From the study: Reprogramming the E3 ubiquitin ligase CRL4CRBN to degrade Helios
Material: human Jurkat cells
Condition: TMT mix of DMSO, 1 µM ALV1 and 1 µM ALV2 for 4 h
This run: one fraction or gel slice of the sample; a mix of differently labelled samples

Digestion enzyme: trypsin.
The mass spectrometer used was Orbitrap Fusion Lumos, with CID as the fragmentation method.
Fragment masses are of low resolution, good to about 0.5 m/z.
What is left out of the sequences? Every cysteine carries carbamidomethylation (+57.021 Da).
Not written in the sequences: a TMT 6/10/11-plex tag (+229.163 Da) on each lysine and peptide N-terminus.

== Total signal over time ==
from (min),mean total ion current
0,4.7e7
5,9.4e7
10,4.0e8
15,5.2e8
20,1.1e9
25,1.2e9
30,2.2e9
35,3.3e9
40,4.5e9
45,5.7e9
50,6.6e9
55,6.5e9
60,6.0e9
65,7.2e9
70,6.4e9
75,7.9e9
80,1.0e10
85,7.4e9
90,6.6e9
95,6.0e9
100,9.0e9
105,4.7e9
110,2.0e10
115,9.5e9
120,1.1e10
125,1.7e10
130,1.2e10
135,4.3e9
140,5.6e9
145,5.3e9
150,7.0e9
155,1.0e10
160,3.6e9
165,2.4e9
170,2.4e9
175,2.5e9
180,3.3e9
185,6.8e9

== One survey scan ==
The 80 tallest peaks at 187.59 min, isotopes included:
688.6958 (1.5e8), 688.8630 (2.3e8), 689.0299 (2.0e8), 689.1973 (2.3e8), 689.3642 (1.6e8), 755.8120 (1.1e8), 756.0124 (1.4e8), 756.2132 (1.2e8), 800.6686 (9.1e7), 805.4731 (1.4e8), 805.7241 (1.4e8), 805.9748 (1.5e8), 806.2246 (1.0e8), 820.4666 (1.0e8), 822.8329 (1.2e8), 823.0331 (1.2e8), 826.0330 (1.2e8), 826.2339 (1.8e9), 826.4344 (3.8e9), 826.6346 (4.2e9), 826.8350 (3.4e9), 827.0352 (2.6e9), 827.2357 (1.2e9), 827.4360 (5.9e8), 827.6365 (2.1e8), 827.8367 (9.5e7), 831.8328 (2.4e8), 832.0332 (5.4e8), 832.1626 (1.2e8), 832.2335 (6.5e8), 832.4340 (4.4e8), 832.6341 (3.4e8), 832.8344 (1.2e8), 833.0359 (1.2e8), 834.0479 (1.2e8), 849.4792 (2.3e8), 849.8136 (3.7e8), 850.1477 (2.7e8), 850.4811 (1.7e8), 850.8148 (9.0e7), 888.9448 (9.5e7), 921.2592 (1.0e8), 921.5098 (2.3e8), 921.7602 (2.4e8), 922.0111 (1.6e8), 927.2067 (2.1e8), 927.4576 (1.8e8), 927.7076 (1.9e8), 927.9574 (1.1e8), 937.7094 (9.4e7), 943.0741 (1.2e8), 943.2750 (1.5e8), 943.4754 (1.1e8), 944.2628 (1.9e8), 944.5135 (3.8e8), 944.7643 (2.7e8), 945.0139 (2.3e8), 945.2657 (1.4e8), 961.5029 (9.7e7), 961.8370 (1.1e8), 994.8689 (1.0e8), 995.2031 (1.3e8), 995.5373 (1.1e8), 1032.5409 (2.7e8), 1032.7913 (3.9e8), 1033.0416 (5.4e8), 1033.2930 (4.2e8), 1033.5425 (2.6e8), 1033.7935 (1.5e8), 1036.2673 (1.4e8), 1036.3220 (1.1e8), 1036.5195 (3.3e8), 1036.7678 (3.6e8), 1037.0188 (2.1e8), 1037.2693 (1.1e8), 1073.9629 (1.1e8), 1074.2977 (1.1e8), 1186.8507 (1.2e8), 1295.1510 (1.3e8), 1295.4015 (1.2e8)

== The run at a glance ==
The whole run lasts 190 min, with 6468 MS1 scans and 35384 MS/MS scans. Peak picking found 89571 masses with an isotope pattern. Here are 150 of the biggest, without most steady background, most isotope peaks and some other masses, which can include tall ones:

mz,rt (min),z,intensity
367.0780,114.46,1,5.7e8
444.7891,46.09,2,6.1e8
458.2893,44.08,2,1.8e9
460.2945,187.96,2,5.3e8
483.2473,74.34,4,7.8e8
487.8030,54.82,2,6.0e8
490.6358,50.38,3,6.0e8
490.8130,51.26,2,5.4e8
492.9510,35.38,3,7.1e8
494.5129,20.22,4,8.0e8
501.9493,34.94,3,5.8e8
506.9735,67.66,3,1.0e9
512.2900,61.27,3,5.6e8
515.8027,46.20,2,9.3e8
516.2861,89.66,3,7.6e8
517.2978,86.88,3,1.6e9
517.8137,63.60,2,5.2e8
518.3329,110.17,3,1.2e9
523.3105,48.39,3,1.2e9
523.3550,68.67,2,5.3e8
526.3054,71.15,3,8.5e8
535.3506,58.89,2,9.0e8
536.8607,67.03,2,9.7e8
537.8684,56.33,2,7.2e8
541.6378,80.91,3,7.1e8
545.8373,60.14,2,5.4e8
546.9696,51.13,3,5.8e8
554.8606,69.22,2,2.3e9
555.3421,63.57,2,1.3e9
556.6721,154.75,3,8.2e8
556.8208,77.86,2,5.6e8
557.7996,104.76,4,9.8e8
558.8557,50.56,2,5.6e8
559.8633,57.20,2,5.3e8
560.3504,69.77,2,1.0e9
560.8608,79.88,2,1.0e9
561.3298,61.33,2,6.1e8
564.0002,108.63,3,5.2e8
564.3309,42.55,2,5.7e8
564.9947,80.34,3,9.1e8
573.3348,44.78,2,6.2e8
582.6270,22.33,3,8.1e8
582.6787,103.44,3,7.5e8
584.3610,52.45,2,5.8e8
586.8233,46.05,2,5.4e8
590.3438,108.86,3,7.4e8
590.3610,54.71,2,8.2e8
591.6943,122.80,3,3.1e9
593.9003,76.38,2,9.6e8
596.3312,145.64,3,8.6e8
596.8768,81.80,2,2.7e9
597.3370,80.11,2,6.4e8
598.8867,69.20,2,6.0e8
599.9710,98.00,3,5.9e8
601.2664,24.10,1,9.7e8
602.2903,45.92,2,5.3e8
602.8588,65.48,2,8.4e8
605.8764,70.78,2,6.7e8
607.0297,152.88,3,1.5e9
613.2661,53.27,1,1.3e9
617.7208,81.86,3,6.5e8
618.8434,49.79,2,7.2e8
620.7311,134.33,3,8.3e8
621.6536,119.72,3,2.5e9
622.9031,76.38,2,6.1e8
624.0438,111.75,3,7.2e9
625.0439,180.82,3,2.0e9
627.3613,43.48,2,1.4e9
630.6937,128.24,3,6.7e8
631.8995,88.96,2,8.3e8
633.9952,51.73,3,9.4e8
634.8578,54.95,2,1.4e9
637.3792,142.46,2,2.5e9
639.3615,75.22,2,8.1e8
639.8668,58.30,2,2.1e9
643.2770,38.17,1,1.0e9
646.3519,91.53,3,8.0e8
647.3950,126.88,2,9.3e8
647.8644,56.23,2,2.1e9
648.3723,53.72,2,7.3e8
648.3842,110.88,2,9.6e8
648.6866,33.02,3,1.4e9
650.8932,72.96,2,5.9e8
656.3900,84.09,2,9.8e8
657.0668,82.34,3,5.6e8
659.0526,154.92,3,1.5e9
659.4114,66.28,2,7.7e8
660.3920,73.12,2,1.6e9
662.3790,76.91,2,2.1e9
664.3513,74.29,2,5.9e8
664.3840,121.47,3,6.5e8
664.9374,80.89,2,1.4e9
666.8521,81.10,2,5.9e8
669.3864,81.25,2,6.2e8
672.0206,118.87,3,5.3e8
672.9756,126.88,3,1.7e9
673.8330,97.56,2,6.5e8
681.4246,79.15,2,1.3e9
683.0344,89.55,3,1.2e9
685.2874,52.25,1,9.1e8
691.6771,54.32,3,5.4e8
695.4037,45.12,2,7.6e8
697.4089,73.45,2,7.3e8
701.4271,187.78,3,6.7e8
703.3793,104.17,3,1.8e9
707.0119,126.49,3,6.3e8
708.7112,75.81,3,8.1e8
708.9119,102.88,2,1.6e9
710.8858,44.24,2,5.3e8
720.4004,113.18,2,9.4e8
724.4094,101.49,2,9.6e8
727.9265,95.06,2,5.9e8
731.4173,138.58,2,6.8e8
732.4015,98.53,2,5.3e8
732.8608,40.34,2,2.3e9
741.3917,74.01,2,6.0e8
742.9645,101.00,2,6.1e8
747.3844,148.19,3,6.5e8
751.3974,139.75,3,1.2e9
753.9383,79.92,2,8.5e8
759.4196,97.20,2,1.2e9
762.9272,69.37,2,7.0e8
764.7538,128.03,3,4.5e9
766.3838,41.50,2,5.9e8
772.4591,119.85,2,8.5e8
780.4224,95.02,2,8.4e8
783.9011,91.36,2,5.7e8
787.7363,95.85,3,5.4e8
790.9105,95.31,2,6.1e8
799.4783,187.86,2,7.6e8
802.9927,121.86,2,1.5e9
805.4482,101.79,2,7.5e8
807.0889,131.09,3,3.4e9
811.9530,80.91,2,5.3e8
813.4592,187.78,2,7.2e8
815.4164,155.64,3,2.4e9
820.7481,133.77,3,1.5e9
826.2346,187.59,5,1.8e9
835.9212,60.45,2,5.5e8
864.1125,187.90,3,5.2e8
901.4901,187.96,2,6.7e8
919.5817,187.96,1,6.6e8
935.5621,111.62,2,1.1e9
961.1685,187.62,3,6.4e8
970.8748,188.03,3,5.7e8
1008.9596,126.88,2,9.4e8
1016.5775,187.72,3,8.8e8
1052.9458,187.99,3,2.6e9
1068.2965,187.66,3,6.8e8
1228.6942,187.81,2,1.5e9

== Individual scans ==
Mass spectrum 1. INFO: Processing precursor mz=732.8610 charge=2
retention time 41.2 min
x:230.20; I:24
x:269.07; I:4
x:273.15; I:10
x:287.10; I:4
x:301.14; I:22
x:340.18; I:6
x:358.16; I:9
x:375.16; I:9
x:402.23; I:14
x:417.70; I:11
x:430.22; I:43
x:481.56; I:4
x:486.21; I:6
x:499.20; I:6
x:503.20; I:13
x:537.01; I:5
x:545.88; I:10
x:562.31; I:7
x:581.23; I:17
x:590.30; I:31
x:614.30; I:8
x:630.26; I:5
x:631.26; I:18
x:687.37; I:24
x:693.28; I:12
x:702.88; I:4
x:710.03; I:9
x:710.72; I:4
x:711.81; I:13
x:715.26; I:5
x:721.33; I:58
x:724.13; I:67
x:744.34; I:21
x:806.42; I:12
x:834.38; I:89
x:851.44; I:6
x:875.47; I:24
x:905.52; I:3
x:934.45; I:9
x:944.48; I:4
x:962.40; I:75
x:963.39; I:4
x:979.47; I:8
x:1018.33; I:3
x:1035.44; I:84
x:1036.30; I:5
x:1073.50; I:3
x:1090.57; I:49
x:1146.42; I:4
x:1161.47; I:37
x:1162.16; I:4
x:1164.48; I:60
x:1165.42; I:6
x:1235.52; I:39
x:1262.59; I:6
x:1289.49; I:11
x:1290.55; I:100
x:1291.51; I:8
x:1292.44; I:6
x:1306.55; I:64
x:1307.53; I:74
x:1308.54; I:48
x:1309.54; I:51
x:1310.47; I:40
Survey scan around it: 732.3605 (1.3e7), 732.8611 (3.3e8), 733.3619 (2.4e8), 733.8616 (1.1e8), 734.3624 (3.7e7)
Candidate: AECMLQQAER (near certain)
Protein: Plastin-2 (LCP1, P13796)
Interpreted peaks: 1290.55 -> b9; 834.38 -> b5; 1035.44 -> y8; 962.40 -> b6; 724.13 -> precursor-H2O++; 1164.48 -> y9; 721.33 -> b4; 1090.57 -> b7; 430.22 -> b2; 1161.47 -> b8; 590.30 -> b3; 875.47 -> y7; 301.14 -> b1; 744.34 -> y6; 631.26 -> y5; 402.23 -> a2; 503.20 -> y4; 806.42 -> a5; 693.28 -> a4; 273.15 -> a1; 375.16 -> y3; 934.45 -> a6; 358.16 -> y3-NH3; 1291.51 -> b9 isotope; 614.30 -> y5-NH3; 562.31 -> a3; 1165.42 -> y9 isotope; 1262.59 -> a9; 486.21 -> y4-NH3; 1036.30 -> y8 isotope; 963.39 -> b6 isotope; 944.48 -> b6-H2O; 1146.42 -> y9-H2O; 287.10 -> y2-NH3; 1073.50 -> b7-NH3; 1018.33 -> y8-NH3

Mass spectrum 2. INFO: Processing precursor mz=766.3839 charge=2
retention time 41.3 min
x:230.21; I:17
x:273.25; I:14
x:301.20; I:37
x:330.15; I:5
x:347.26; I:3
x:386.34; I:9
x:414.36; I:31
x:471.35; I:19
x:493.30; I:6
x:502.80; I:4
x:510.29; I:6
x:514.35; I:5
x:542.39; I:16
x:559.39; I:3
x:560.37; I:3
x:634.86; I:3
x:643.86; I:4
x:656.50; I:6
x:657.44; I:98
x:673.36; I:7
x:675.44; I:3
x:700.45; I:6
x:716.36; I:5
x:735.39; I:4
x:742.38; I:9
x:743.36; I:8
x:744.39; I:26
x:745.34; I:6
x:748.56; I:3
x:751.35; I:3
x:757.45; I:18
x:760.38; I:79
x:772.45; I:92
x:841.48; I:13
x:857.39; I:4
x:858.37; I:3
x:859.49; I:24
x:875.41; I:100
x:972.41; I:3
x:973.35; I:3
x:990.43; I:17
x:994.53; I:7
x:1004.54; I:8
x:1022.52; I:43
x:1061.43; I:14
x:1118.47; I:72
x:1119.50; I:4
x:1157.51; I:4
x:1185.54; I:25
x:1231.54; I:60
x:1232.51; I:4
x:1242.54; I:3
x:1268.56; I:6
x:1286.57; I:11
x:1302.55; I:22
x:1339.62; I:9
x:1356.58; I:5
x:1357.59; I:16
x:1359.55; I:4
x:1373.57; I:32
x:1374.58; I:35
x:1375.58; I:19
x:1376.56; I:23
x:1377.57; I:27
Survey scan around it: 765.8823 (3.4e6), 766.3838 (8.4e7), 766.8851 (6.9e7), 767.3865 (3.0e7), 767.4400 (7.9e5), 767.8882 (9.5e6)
Candidate: ALGADDSYYTAR (near certain)
Protein: Tyrosine-protein kinase ZAP-70 (ZAP70, P43403)
Interpreted peaks: 875.41 -> y7; 657.44 -> b5; 772.45 -> b6; 760.38 -> y6; 1118.47 -> y10; 1231.54 -> y11; 1022.52 -> b8; 301.20 -> b1; 414.36 -> b2; 744.39 -> a6; 1185.54 -> b9; 859.49 -> b7; 471.35 -> b3; 757.45 -> precursor-H2O++; 990.43 -> y8; 1357.59 -> b11; 542.39 -> b4; 273.25 -> a1; 1061.43 -> y9; 841.48 -> b7-H2O; 1286.57 -> b10; 742.38 -> y6-H2O; 386.34 -> a2; 1339.62 -> b11-H2O; 1004.54 -> b8-H2O; 673.36 -> y5; 994.53 -> a8; 510.29 -> y4; 1268.56 -> b10-H2O; 493.30 -> y4-NH3; 514.35 -> a4; 330.15 -> y3-NH3; 857.39 -> y7-H2O; 1157.51 -> a9; 1232.51 -> y11 isotope; 1119.50 -> y10 isotope; 972.41 -> y8-H2O; 347.26 -> y3

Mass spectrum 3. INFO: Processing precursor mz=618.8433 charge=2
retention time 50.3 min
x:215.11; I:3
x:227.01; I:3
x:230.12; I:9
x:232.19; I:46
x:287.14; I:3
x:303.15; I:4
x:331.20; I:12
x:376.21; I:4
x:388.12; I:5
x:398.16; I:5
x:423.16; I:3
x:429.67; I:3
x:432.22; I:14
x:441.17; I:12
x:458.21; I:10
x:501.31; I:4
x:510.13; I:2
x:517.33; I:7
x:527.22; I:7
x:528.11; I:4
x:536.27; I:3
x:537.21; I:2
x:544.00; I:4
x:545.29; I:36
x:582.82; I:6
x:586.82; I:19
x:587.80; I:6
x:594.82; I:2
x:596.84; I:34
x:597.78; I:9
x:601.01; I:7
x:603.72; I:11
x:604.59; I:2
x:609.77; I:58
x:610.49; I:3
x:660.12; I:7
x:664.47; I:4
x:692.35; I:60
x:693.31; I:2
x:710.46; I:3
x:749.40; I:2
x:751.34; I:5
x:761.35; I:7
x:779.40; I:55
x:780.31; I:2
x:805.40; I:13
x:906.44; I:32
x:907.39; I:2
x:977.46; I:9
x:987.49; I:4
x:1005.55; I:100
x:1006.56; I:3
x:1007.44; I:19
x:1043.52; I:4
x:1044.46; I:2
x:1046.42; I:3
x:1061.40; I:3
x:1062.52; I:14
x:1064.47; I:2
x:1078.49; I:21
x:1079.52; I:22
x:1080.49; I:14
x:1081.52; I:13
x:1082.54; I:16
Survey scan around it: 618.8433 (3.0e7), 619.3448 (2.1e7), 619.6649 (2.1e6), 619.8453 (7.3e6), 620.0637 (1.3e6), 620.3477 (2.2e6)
Candidate: TTIFSPEGR (near certain)
Protein: Proteasome subunit alpha type-4 (PSMA4, P25789)
Interpreted peaks: 1005.55 -> b7; 692.35 -> y6; 609.77 -> precursor-H2O++; 779.40 -> b5; 232.19 -> y2; 545.29 -> y5 or b3; 906.44 -> y8; 1062.52 -> b8; 432.22 -> b2; 805.40 -> y7; 441.17 -> y4-NH3; 331.20 -> b1; 458.21 -> y4; 230.12 -> y4++; 517.33 -> a3; 761.35 -> b5-H2O; 303.15 -> a1; 987.49 -> b7-H2O; 215.11 -> y2-NH3; 1006.56 -> b7 isotope; 780.31 -> b5 isotope; 907.39 -> y8 isotope; 693.31 -> y6 isotope

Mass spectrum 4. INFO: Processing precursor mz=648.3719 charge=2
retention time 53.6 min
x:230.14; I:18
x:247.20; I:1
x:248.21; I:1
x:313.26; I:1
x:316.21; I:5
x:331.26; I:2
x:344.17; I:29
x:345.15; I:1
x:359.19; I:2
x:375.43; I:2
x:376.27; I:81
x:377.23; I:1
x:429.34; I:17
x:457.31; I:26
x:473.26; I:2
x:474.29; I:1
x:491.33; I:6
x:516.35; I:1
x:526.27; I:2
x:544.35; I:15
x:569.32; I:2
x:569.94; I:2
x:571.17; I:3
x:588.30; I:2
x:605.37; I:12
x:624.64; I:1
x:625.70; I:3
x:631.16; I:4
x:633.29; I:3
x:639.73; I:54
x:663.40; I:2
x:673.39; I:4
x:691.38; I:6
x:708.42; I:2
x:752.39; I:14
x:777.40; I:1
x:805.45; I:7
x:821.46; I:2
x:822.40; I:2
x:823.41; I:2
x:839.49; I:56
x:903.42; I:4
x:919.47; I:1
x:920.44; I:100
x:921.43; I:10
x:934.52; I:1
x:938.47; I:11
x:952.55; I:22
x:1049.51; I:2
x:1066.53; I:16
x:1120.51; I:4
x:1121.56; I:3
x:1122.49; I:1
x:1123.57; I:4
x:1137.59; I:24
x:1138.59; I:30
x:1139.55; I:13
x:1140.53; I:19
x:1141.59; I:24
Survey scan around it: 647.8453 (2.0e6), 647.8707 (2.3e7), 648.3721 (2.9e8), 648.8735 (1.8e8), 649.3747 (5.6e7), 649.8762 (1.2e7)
Candidate: NISFNDK (near certain)
Protein: Moesin (MSN, P26038) (or a close relative)
Interpreted peaks: 920.44 -> b6; 376.27 -> y1; 839.49 -> y5; 639.73 -> precursor-H2O++; 344.17 -> b1; 457.31 -> b2; 952.55 -> y6; 429.34 -> a2; 544.35 -> b3; 752.39 -> y4; 605.37 -> y3; 921.43 -> b6 isotope; 805.45 -> b5; 691.38 -> b4; 491.33 -> y2; 316.21 -> a1; 903.42 -> b6-NH3; 673.39 -> b4-H2O; 473.26 -> y2-H2O; 821.46 -> y5-H2O; 663.40 -> a4; 516.35 -> a3; 377.23 -> y1 isotope

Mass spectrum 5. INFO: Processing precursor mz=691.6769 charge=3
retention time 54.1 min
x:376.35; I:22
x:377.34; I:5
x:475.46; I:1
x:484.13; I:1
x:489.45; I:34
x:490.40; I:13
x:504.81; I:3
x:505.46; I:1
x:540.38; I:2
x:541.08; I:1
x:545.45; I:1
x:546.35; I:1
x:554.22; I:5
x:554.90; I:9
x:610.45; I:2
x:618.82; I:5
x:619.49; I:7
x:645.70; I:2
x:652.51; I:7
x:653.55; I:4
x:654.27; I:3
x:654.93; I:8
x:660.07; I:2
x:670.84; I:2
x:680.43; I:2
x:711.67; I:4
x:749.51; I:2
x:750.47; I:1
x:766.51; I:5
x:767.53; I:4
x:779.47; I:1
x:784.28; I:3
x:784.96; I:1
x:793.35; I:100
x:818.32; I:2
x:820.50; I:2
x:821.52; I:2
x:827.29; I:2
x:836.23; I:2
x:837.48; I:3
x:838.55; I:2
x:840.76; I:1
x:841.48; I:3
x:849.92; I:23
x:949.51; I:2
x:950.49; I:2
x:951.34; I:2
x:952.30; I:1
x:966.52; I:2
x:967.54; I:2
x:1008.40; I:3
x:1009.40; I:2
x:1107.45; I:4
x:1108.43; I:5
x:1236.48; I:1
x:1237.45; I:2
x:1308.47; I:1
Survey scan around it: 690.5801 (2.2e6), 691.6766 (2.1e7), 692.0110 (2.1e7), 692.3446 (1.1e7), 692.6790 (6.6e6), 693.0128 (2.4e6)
Candidate: QCCGTDGVEANYIK (near certain)
Protein: Splicing factor 3B subunit 1 (SF3B1, O75533)
Interpreted peaks: 489.45 -> y2; 376.35 -> y1; 490.40 -> y2 isotope; 619.49 -> y9++; 652.51 -> y3; 554.22 -> b8++; 766.51 -> y4; 377.34 -> y1 isotope; 618.82 -> b9++; 711.67 -> b11++; 1107.45 -> b8; 653.55 -> y3 isotope; 654.27 -> b10++; 1008.40 -> b7; 837.48 -> y5; 504.81 -> b7++; 820.50 -> y5-NH3; 838.55 -> y5 isotope

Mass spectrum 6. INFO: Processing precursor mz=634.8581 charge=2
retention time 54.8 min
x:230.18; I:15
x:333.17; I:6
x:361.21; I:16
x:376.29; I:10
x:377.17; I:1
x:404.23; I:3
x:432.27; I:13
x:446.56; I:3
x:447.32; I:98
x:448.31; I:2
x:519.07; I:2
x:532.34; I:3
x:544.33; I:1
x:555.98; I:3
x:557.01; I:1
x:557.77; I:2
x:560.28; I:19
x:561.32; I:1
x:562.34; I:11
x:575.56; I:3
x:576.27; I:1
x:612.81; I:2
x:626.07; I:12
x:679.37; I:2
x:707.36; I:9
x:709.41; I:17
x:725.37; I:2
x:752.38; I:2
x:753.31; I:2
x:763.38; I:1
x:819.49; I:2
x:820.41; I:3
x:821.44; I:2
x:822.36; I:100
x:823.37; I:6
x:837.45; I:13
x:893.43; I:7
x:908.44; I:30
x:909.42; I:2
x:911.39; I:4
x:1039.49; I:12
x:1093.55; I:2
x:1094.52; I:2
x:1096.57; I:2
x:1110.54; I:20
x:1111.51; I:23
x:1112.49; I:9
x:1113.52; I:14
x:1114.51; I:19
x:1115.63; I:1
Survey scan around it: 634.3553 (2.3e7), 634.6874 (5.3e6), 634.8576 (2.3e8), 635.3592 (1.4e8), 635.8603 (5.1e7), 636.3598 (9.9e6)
Candidate: MAQFDAK (near certain)
Protein: Elongation factor 1-gamma (EEF1G, P26641)
Interpreted peaks: 822.36 -> b5; 447.32 -> y2; 908.44 -> y6; 560.28 -> b3; 709.41 -> y4; 361.21 -> b1; 432.27 -> b2; 837.45 -> y5; 626.07 -> precursor-H2O++; 562.34 -> y3; 376.29 -> y1; 707.36 -> b4; 893.43 -> b6; 333.17 -> a1; 823.37 -> b5 isotope; 820.41 -> y5-NH3; 404.23 -> a2; 532.34 -> a3; 679.37 -> a4; 819.49 -> y5-H2O; 448.31 -> y2 isotope; 821.44 -> y5-NH3 isotope; 909.42 -> y6 isotope; 377.17 -> y1 isotope; 561.32 -> b3 isotope

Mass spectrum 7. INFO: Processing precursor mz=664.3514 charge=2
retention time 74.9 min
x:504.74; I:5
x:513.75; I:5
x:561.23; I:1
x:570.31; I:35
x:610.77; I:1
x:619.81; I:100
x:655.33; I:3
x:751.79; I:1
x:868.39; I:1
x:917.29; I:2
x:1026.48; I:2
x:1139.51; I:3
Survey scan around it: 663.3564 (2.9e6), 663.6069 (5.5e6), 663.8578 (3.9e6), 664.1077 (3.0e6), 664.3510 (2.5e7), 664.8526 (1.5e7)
Candidate: YESSTASALVA (very likely)
Protein: Small ribosomal subunit protein uS15 (RPS13, P62277)
Interpreted peaks: 655.33 -> precursor-H2O++; 1139.51 -> b9; 1026.48 -> b8; 868.39 -> b6

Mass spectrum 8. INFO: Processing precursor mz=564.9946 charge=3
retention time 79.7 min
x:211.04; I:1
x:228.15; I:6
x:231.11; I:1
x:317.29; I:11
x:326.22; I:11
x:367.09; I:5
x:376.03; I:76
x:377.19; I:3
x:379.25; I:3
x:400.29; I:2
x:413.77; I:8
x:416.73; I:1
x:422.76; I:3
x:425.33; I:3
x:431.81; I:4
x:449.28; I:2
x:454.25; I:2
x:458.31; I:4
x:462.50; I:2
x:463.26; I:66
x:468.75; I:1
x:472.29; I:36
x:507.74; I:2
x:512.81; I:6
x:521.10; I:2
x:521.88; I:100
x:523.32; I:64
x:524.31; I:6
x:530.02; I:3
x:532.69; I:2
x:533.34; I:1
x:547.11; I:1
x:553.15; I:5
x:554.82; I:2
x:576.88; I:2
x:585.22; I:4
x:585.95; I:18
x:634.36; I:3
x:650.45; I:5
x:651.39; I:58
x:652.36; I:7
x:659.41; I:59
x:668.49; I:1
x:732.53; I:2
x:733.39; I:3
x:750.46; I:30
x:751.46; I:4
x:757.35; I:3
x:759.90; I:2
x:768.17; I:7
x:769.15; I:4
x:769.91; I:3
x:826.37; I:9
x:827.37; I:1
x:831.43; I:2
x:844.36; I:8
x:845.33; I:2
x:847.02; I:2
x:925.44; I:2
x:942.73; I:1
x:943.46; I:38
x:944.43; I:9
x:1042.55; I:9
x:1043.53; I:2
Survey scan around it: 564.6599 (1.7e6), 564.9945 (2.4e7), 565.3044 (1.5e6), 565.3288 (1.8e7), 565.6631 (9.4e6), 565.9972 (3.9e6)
Candidate: VAGQDGSVVQFK (near certain)
Protein: Small ubiquitin-related modifier 2 (SUMO2, P61956) (or a close relative)
Interpreted peaks: 521.88 -> b9++; 376.03 -> y4++ or y1; 463.26 -> b8-H2O++; 523.32 -> y2; 659.41 -> b11++; 651.39 -> y3; 943.46 -> b8; 472.29 -> b8++; 750.46 -> y4; 585.95 -> b10++; 326.22 -> y3++; 1042.55 -> b9; 826.37 -> b7-H2O; 944.43 -> b8 isotope; 844.36 -> b7; 413.77 -> b7-H2O++; 652.36 -> y3 isotope; 524.31 -> y2 isotope; 512.81 -> b9-H2O++; 650.45 -> b11-H2O++; 751.46 -> y4 isotope; 425.33 -> y5++; 422.76 -> b7++; 634.36 -> y3-NH3; 757.35 -> b6; 379.25 -> b6++; 733.39 -> y4-NH3; 925.44 -> b8-H2O; 576.88 -> b10-H2O++; 1043.53 -> b9 isotope; 400.29 -> b2; 845.33 -> b7 isotope

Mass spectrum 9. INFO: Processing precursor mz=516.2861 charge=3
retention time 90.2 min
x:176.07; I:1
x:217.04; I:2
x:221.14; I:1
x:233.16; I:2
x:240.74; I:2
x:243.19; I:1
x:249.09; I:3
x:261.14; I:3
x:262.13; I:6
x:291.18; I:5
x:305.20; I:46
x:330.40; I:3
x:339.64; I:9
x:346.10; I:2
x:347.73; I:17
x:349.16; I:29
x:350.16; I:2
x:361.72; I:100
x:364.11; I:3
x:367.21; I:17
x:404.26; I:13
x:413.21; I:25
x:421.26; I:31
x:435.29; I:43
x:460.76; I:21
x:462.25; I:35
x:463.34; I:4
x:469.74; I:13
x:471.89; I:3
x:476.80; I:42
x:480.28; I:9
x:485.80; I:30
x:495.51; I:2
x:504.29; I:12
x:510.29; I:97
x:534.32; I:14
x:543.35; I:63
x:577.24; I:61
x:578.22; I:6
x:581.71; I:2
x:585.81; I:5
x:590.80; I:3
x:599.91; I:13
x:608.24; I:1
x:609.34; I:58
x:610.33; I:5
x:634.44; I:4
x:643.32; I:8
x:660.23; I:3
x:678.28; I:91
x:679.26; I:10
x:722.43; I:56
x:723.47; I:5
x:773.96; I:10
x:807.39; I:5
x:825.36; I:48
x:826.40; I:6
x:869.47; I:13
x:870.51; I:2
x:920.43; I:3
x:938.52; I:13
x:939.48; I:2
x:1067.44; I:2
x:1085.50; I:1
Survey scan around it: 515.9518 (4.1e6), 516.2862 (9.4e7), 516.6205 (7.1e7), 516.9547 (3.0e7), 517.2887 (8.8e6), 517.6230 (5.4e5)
Candidate: HIEIFTDLSSR (near certain)
Protein: X-ray repair cross-complementing protein 5 (XRCC5, P13010)
Interpreted peaks: 361.72 -> b4++; 510.29 -> precursor-H2O+++; 678.28 -> y6; 543.35 -> b7++; 577.24 -> y5; 609.34 -> b3; 722.43 -> b4; 825.36 -> y7; 305.20 -> b3++; 435.29 -> b5++; 476.80 -> b6-H2O++; 462.25 -> y4; 485.80 -> b6++; 349.16 -> y3; 413.21 -> y7++; 460.76 -> y8-H2O++; 367.21 -> b1; 534.32 -> y9++ or b7-H2O++; 938.52 -> y8; 599.91 -> b8++; 469.74 -> y8++; 869.47 -> b5; 404.26 -> y7-H2O++; 679.26 -> y6 isotope; 339.64 -> y6++; 480.28 -> b2; 643.32 -> b9++; 262.13 -> y2; 578.22 -> y5 isotope; 826.40 -> y7 isotope; 723.47 -> b4 isotope; 610.33 -> b3 isotope; 807.39 -> y7-H2O; 634.44 -> b9-H2O++; 463.34 -> y4 isotope; 660.23 -> y6-H2O; 920.43 -> y8-H2O; 939.48 -> y8 isotope; 870.51 -> b5 isotope; 350.16 -> y3 isotope

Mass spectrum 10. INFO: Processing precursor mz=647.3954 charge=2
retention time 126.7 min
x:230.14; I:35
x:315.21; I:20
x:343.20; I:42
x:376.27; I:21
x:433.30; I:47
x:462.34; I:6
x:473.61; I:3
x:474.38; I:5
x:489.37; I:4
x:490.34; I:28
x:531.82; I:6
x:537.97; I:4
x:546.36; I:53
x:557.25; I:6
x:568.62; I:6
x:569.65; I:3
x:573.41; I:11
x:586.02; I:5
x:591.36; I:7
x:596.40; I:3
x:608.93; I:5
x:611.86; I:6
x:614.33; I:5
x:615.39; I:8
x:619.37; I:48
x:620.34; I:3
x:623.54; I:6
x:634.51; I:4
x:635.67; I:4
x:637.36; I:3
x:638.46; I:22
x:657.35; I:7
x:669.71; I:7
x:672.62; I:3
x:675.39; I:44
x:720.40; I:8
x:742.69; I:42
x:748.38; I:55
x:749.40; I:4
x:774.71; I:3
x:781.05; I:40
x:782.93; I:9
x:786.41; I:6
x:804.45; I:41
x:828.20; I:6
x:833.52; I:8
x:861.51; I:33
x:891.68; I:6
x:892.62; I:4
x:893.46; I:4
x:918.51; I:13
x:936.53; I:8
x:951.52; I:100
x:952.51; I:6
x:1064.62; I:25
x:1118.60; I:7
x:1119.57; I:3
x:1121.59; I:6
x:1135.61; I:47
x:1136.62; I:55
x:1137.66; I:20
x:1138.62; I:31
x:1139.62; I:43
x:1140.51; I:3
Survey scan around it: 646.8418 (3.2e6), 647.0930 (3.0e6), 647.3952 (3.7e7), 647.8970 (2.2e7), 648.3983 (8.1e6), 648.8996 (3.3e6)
Candidate: LFEELGK (near certain)
Protein: Heat shock 70 kDa protein 4 (HSPA4, P34932) (or a close relative)
Interpreted peaks: 951.52 -> y6; 748.38 -> b4; 546.36 -> y3; 619.37 -> b3; 433.30 -> y2; 675.39 -> y4; 343.20 -> b1; 804.45 -> y5; 861.51 -> b5; 490.34 -> b2; 638.46 -> precursor-H2O++; 376.27 -> y1; 315.21 -> a1; 918.51 -> b6; 720.40 -> a4; 833.52 -> a5; 657.35 -> y4-H2O; 591.36 -> a3; 786.41 -> y5-H2O; 462.34 -> a2; 952.51 -> y6 isotope; 749.40 -> b4 isotope; 620.34 -> b3 isotope

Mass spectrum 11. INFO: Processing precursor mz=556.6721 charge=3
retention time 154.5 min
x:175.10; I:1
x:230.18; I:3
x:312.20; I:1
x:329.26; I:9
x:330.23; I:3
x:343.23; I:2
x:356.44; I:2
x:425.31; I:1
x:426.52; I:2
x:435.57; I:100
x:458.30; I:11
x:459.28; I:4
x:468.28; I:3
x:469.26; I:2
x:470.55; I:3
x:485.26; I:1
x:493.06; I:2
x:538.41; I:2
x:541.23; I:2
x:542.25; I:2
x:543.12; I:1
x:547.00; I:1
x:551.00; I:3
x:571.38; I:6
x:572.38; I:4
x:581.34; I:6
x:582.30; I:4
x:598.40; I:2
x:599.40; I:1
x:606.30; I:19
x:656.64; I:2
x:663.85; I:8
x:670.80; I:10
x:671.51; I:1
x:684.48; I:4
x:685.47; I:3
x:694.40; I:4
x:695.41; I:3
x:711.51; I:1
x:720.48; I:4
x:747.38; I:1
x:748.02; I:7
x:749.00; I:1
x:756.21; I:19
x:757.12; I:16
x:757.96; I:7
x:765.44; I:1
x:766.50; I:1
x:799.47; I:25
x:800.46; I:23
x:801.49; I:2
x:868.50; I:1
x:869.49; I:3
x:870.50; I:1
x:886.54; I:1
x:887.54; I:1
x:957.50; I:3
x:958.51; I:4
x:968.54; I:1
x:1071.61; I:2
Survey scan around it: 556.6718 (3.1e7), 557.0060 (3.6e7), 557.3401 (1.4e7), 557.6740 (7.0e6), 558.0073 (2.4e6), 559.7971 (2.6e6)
Candidate: IDILDSALLRPGR (near certain)
Protein: 26S proteasome regulatory subunit 8 (PSMC5, P62195)
Interpreted peaks: 435.57 -> y8++; 799.47 -> b5; 606.30 -> y11++; 458.30 -> b2; 670.80 -> b10++; 329.26 -> y3; 663.85 -> y12++; 571.38 -> b3; 581.34 -> y5-NH3; 684.48 -> b4; 694.40 -> y6-NH3; 459.28 -> b2 isotope; 468.28 -> y4-NH3; 869.49 -> y8; 957.50 -> b7; 343.23 -> b1; 870.50 -> y8 isotope; 711.51 -> y6; 886.54 -> b6

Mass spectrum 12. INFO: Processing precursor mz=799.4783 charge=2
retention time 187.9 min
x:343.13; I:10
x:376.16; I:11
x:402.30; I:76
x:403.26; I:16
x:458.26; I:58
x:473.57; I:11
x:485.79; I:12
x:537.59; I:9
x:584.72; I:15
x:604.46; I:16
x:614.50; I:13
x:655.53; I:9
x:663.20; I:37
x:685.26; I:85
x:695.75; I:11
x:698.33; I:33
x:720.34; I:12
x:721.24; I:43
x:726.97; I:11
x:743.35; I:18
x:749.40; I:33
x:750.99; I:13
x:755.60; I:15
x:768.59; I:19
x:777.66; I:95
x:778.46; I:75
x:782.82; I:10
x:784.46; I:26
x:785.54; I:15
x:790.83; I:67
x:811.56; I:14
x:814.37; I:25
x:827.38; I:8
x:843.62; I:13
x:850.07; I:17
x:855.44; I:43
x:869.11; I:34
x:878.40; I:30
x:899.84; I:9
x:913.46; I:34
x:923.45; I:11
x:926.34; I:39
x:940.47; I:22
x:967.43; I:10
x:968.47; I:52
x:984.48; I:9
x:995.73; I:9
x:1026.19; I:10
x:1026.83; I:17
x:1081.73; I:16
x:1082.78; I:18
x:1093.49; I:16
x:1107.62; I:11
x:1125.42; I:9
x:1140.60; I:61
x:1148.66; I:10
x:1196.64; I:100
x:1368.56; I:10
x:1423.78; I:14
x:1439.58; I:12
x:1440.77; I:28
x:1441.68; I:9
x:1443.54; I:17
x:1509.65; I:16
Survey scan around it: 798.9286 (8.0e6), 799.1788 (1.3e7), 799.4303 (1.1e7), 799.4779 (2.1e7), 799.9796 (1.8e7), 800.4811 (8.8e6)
Candidate: LDNLVAILDINR (near certain)
Protein: Transketolase (TKT, P29401)
Interpreted peaks: 1196.64 -> b9; 685.26 -> b4; 402.30 -> y3; 790.83 -> precursor-H2O++; 1140.60 -> y10; 458.26 -> b2; 968.47 -> b7; 855.44 -> b6; 913.46 -> y8; 784.46 -> b5; 814.37 -> y7; 743.35 -> y6; 403.26 -> y3 isotope; 1081.73 -> b8; 785.54 -> b5 isotope; 1423.78 -> b11; 343.13 -> b1

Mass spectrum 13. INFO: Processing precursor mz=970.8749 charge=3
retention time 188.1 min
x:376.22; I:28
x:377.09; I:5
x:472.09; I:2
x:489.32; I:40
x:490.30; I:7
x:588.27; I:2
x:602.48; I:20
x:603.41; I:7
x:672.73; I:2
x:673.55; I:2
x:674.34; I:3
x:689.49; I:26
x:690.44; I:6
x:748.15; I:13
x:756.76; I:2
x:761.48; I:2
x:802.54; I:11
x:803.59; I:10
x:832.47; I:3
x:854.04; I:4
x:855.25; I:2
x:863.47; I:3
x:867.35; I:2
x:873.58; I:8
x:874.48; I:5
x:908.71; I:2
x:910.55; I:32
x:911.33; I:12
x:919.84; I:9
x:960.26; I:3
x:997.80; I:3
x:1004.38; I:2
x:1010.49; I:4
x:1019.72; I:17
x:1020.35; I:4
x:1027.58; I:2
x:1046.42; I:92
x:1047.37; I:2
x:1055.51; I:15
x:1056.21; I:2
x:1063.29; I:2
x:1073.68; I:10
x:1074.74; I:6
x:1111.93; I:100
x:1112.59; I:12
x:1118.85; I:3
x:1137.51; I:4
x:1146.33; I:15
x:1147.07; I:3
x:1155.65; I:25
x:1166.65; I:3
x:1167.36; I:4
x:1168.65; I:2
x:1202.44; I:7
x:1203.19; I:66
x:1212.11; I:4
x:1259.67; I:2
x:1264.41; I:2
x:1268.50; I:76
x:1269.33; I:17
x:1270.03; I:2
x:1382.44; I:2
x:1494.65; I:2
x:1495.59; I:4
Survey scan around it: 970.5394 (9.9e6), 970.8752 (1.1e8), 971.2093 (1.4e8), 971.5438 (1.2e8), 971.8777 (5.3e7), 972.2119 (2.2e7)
Candidate: AVSDASAGDYGSAIETLVTAISLIK (very likely)
Protein: Cleavage and polyadenylation specificity factor subunit 6 (CPSF6, Q16630)
Interpreted peaks: 1111.93 -> b21++; 1268.50 -> b24++; 489.32 -> y2; 910.55 -> b17-H2O++; 376.22 -> y1; 689.49 -> y4; 602.48 -> y3; 1019.72 -> b19++; 1146.33 -> y21-H2O++ or b22-H2O++; 1055.51 -> b20++; 748.15 -> b14++; 802.54 -> y5; 1073.68 -> y8; 919.84 -> b17++; 873.58 -> y6; 490.30 -> y2 isotope; 603.41 -> y3 isotope; 1074.74 -> y8 isotope; 690.44 -> y4 isotope; 377.09 -> y1 isotope; 874.48 -> y6 isotope; 854.04 -> b16-H2O++; 1010.49 -> b19-H2O++; 1166.65 -> b10; 1494.65 -> b14

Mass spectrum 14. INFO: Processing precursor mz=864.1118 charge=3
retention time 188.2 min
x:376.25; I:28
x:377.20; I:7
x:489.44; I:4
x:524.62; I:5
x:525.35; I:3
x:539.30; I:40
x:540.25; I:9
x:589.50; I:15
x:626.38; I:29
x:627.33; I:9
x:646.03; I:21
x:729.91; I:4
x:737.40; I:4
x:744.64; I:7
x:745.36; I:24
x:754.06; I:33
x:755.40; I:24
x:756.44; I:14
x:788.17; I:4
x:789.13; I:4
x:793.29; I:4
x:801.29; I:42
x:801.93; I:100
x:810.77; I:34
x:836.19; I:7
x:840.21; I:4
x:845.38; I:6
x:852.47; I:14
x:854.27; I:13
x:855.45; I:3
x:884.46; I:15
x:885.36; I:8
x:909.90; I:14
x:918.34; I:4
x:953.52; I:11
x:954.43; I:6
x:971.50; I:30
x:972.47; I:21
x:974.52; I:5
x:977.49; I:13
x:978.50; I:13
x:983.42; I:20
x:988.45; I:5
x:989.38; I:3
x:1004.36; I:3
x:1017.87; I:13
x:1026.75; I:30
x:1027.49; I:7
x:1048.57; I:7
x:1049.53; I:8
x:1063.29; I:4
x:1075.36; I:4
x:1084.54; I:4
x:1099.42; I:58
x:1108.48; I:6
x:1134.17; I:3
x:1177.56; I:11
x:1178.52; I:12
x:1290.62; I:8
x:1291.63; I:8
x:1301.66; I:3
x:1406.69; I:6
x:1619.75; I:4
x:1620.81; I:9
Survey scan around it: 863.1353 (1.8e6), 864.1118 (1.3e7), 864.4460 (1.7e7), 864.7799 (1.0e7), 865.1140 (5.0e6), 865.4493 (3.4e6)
Candidate: TAFDEAIAELDTLSEESYK (near certain)
Protein: 14-3-3 protein zeta/delta (YWHAZ, P63104)
Interpreted peaks: 801.29 -> b13-H2O++; 539.30 -> y2; 810.77 -> b13++; 754.06 -> b12++; 1026.75 -> b17++; 971.50 -> y6; 626.38 -> y3; 376.25 -> y1; 755.40 -> y4; 745.36 -> b12-H2O++ or b12-NH3++; 646.03 -> b10++; 972.47 -> y6 isotope; 983.42 -> b16++; 589.50 -> b9++; 884.46 -> y5; 909.90 -> b15-H2O++ or b15-NH3++; 756.44 -> y4 isotope; 977.49 -> b7; 854.27 -> b14++; 953.52 -> y6-H2O; 1177.56 -> b9; 540.25 -> y2 isotope; 627.33 -> y3 isotope; 1291.63 -> b10 isotope; 1290.62 -> b10; 885.36 -> y5 isotope; 1048.57 -> b8; 377.20 -> y1 isotope; 793.29 -> b5; 737.40 -> y4-H2O; 1619.75 -> b13; 1084.54 -> y7

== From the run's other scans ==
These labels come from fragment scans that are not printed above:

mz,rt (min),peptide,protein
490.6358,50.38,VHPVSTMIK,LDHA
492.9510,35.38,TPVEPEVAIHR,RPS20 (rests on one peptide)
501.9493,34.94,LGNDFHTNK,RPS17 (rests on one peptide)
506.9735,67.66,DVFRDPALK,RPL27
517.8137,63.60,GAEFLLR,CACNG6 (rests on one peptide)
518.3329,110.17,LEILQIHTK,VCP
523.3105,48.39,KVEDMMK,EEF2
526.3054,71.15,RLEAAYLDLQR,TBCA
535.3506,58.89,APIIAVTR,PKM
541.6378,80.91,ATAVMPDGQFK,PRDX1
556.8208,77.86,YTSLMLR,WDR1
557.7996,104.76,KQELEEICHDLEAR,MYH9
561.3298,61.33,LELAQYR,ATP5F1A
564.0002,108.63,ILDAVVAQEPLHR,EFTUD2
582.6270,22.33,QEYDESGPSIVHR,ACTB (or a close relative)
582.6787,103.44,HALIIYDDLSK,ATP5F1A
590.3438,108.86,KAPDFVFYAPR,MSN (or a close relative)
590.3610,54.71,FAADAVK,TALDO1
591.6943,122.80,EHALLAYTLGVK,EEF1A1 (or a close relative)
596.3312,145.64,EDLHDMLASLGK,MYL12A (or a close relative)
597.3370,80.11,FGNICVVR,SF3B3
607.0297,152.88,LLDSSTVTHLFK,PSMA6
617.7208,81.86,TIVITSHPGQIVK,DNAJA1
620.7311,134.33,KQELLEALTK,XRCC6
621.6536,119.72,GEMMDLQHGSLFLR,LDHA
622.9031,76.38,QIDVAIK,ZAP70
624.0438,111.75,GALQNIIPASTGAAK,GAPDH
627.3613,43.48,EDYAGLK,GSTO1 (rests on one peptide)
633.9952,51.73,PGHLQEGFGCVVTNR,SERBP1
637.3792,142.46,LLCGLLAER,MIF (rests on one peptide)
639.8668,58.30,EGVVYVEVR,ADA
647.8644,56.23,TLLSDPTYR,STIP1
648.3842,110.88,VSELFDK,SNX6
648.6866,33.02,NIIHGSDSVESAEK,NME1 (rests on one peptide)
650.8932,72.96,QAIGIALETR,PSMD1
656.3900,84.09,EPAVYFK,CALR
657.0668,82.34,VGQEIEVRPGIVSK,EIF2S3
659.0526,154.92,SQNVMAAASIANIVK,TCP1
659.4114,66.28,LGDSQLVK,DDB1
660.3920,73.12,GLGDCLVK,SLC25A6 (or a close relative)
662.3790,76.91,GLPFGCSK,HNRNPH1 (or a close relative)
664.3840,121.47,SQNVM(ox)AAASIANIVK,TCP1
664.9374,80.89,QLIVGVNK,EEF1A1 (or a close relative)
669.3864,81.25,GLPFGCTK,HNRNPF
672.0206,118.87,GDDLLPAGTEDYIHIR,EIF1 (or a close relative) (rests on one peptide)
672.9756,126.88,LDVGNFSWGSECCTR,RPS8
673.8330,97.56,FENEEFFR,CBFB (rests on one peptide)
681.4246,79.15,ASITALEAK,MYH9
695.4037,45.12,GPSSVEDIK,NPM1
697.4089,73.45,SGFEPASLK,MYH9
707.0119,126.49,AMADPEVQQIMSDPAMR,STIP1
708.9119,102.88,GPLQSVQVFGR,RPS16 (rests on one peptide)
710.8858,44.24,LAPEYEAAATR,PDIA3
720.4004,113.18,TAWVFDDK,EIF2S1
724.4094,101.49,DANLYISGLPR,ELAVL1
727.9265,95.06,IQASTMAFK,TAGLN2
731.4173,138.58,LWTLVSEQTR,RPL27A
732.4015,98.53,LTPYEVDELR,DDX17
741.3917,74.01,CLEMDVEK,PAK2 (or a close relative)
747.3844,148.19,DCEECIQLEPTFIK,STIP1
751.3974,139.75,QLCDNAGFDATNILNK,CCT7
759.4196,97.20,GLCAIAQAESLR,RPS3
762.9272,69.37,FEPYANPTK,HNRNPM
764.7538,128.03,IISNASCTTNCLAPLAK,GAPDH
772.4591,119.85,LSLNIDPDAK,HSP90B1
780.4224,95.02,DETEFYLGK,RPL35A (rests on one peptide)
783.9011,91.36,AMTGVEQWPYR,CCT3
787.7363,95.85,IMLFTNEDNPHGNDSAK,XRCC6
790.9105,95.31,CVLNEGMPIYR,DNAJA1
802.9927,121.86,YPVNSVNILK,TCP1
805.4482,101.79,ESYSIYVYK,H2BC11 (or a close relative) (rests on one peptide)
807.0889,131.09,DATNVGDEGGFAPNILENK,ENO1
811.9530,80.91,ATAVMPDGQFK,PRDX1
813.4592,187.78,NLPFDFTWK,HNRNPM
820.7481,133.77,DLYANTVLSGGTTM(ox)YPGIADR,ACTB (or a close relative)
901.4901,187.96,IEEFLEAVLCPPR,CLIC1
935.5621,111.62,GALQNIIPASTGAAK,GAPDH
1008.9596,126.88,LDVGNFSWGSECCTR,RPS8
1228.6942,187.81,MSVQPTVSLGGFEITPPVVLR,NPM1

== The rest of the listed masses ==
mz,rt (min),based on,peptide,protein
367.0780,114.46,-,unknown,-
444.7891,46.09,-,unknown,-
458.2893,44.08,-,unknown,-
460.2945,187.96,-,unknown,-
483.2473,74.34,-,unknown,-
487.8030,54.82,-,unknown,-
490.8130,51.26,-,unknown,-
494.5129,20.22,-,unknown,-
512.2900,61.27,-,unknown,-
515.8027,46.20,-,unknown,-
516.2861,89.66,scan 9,HIEIFTDLSSR,XRCC5
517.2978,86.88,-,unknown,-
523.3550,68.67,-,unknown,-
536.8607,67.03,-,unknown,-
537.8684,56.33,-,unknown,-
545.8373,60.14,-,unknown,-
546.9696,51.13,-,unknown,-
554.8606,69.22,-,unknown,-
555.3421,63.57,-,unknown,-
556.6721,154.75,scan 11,IDILDSALLRPGR,PSMC5
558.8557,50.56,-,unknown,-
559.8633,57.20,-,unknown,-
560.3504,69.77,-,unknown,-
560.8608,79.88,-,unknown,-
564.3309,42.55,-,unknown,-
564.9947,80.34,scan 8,VAGQDGSVVQFK,SUMO2 (or a close relative)
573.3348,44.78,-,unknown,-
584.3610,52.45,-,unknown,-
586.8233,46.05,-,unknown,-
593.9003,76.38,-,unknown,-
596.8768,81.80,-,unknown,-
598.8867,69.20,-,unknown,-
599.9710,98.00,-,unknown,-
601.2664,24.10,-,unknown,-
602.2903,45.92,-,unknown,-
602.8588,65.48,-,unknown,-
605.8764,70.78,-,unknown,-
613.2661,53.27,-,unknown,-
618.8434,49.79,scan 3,TTIFSPEGR,PSMA4
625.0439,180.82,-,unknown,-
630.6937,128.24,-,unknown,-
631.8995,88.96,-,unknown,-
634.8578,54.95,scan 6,MAQFDAK,EEF1G
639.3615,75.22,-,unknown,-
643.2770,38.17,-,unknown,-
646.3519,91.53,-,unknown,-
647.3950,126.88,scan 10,LFEELGK,HSPA4 (or a close relative)
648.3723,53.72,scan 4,NISFNDK,MSN (or a close relative)
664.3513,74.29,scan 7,YESSTASALVA,RPS13
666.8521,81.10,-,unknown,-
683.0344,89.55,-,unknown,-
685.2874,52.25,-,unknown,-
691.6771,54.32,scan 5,QCCGTDGVEANYIK,SF3B1
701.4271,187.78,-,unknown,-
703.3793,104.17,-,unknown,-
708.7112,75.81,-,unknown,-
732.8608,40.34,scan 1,AECMLQQAER,LCP1
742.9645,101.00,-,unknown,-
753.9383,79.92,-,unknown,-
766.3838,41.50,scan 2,ALGADDSYYTAR,ZAP70
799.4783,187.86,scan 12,LDNLVAILDINR,TKT
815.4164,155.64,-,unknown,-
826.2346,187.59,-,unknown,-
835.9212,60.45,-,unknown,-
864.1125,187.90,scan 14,TAFDEAIAELDTLSEESYK,YWHAZ
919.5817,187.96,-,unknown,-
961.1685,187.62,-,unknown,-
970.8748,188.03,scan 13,AVSDASAGDYGSAIETLVTAISLIK,CPSF6
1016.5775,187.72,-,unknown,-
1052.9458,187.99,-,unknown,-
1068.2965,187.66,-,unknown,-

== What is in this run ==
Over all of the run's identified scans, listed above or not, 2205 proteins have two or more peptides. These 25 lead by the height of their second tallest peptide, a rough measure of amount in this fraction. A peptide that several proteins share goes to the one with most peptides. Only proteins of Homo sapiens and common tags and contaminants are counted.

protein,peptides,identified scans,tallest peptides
"Glyceraldehyde-3-phosphate dehydrogenase (GAPDH, P04406)",15,62,7.2e9 4.5e9 3.3e8
"T-complex protein 1 subunit alpha (TCP1, P17987)",10,31,1.5e9 1.5e9 4.8e7
"Elongation factor 1-alpha 1 (EEF1A1, P68104) (or a close relative)",16,45,3.1e9 1.4e9 3.4e8
"Actin, cytoplasmic 1 (ACTB, P60709)",25,135,1.5e9 1.0e9 8.1e8
"Myosin-9 (MYH9, P35579)",20,30,1.3e9 9.8e8 7.3e8
"ELAV-like protein 1 (ELAVL1, Q15717)",4,7,9.6e8 8.9e8 1.5e6
"Nucleophosmin (NPM1, P06748)",6,12,1.5e9 7.6e8 7.3e7
"Moesin (MSN, P26038)",12,22,7.4e8 7.3e8 4.9e8
"Heterogeneous nuclear ribonucleoprotein M (HNRNPM, P52272)",9,17,7.2e8 7.0e8 6.1e7
"Stress-induced-phosphoprotein 1 (STIP1, P31948)",9,61,2.1e9 6.5e8 6.3e8
"DnaJ homolog subfamily A member 1 (DNAJA1, P31689)",3,22,6.5e8 6.1e8 3.8e5
"ATP synthase F(1) complex subunit alpha, mitochondrial (ATP5F1A, P25705)",11,21,7.5e8 6.1e8 1.7e7
"L-lactate dehydrogenase A chain (LDHA, P00338)",7,60,2.5e9 6.0e8 2.7e8
"Tyrosine-protein kinase ZAP-70 (ZAP70, P43403)",6,12,6.1e8 5.9e8 1.1e8
"X-ray repair cross-complementing protein 6 (XRCC6, P12956)",10,43,8.3e8 5.4e8 2.1e8
"Heat shock 70 kDa protein 4 (HSPA4, P34932)",14,26,9.3e8 5.2e8 2.6e8
"ATP synthase F(1) complex subunit beta, mitochondrial (ATP5F1B, P06576)",7,16,1.0e9 5.1e8 5.5e7
"Eukaryotic translation initiation factor 2 subunit 1 (EIF2S1, P05198)",5,10,9.4e8 5.1e8 1.2e8
"T-complex protein 1 subunit eta (CCT7, Q99832)",13,38,1.2e9 5.0e8 1.5e8
"Heterogeneous nuclear ribonucleoprotein H (HNRNPH1, P31943)",10,15,2.1e9 5.0e8 6.3e6
"Phosphoglycerate kinase 1 (PGK1, P00558)",9,47,5.1e8 4.9e8 1.8e7
"Protein disulfide-isomerase A3 (PDIA3, P30101)",5,8,5.3e8 4.9e8 2.4e7
"Plastin-2 (LCP1, P13796)",21,59,2.3e9 4.7e8 6.6e7
"Transitional endoplasmic reticulum ATPase (VCP, P55072)",8,14,1.2e9 4.7e8 2.6e8
"RNA-binding protein Raly (RALY, Q9UKM9)",3,8,5.0e8 4.7e8 2.3e8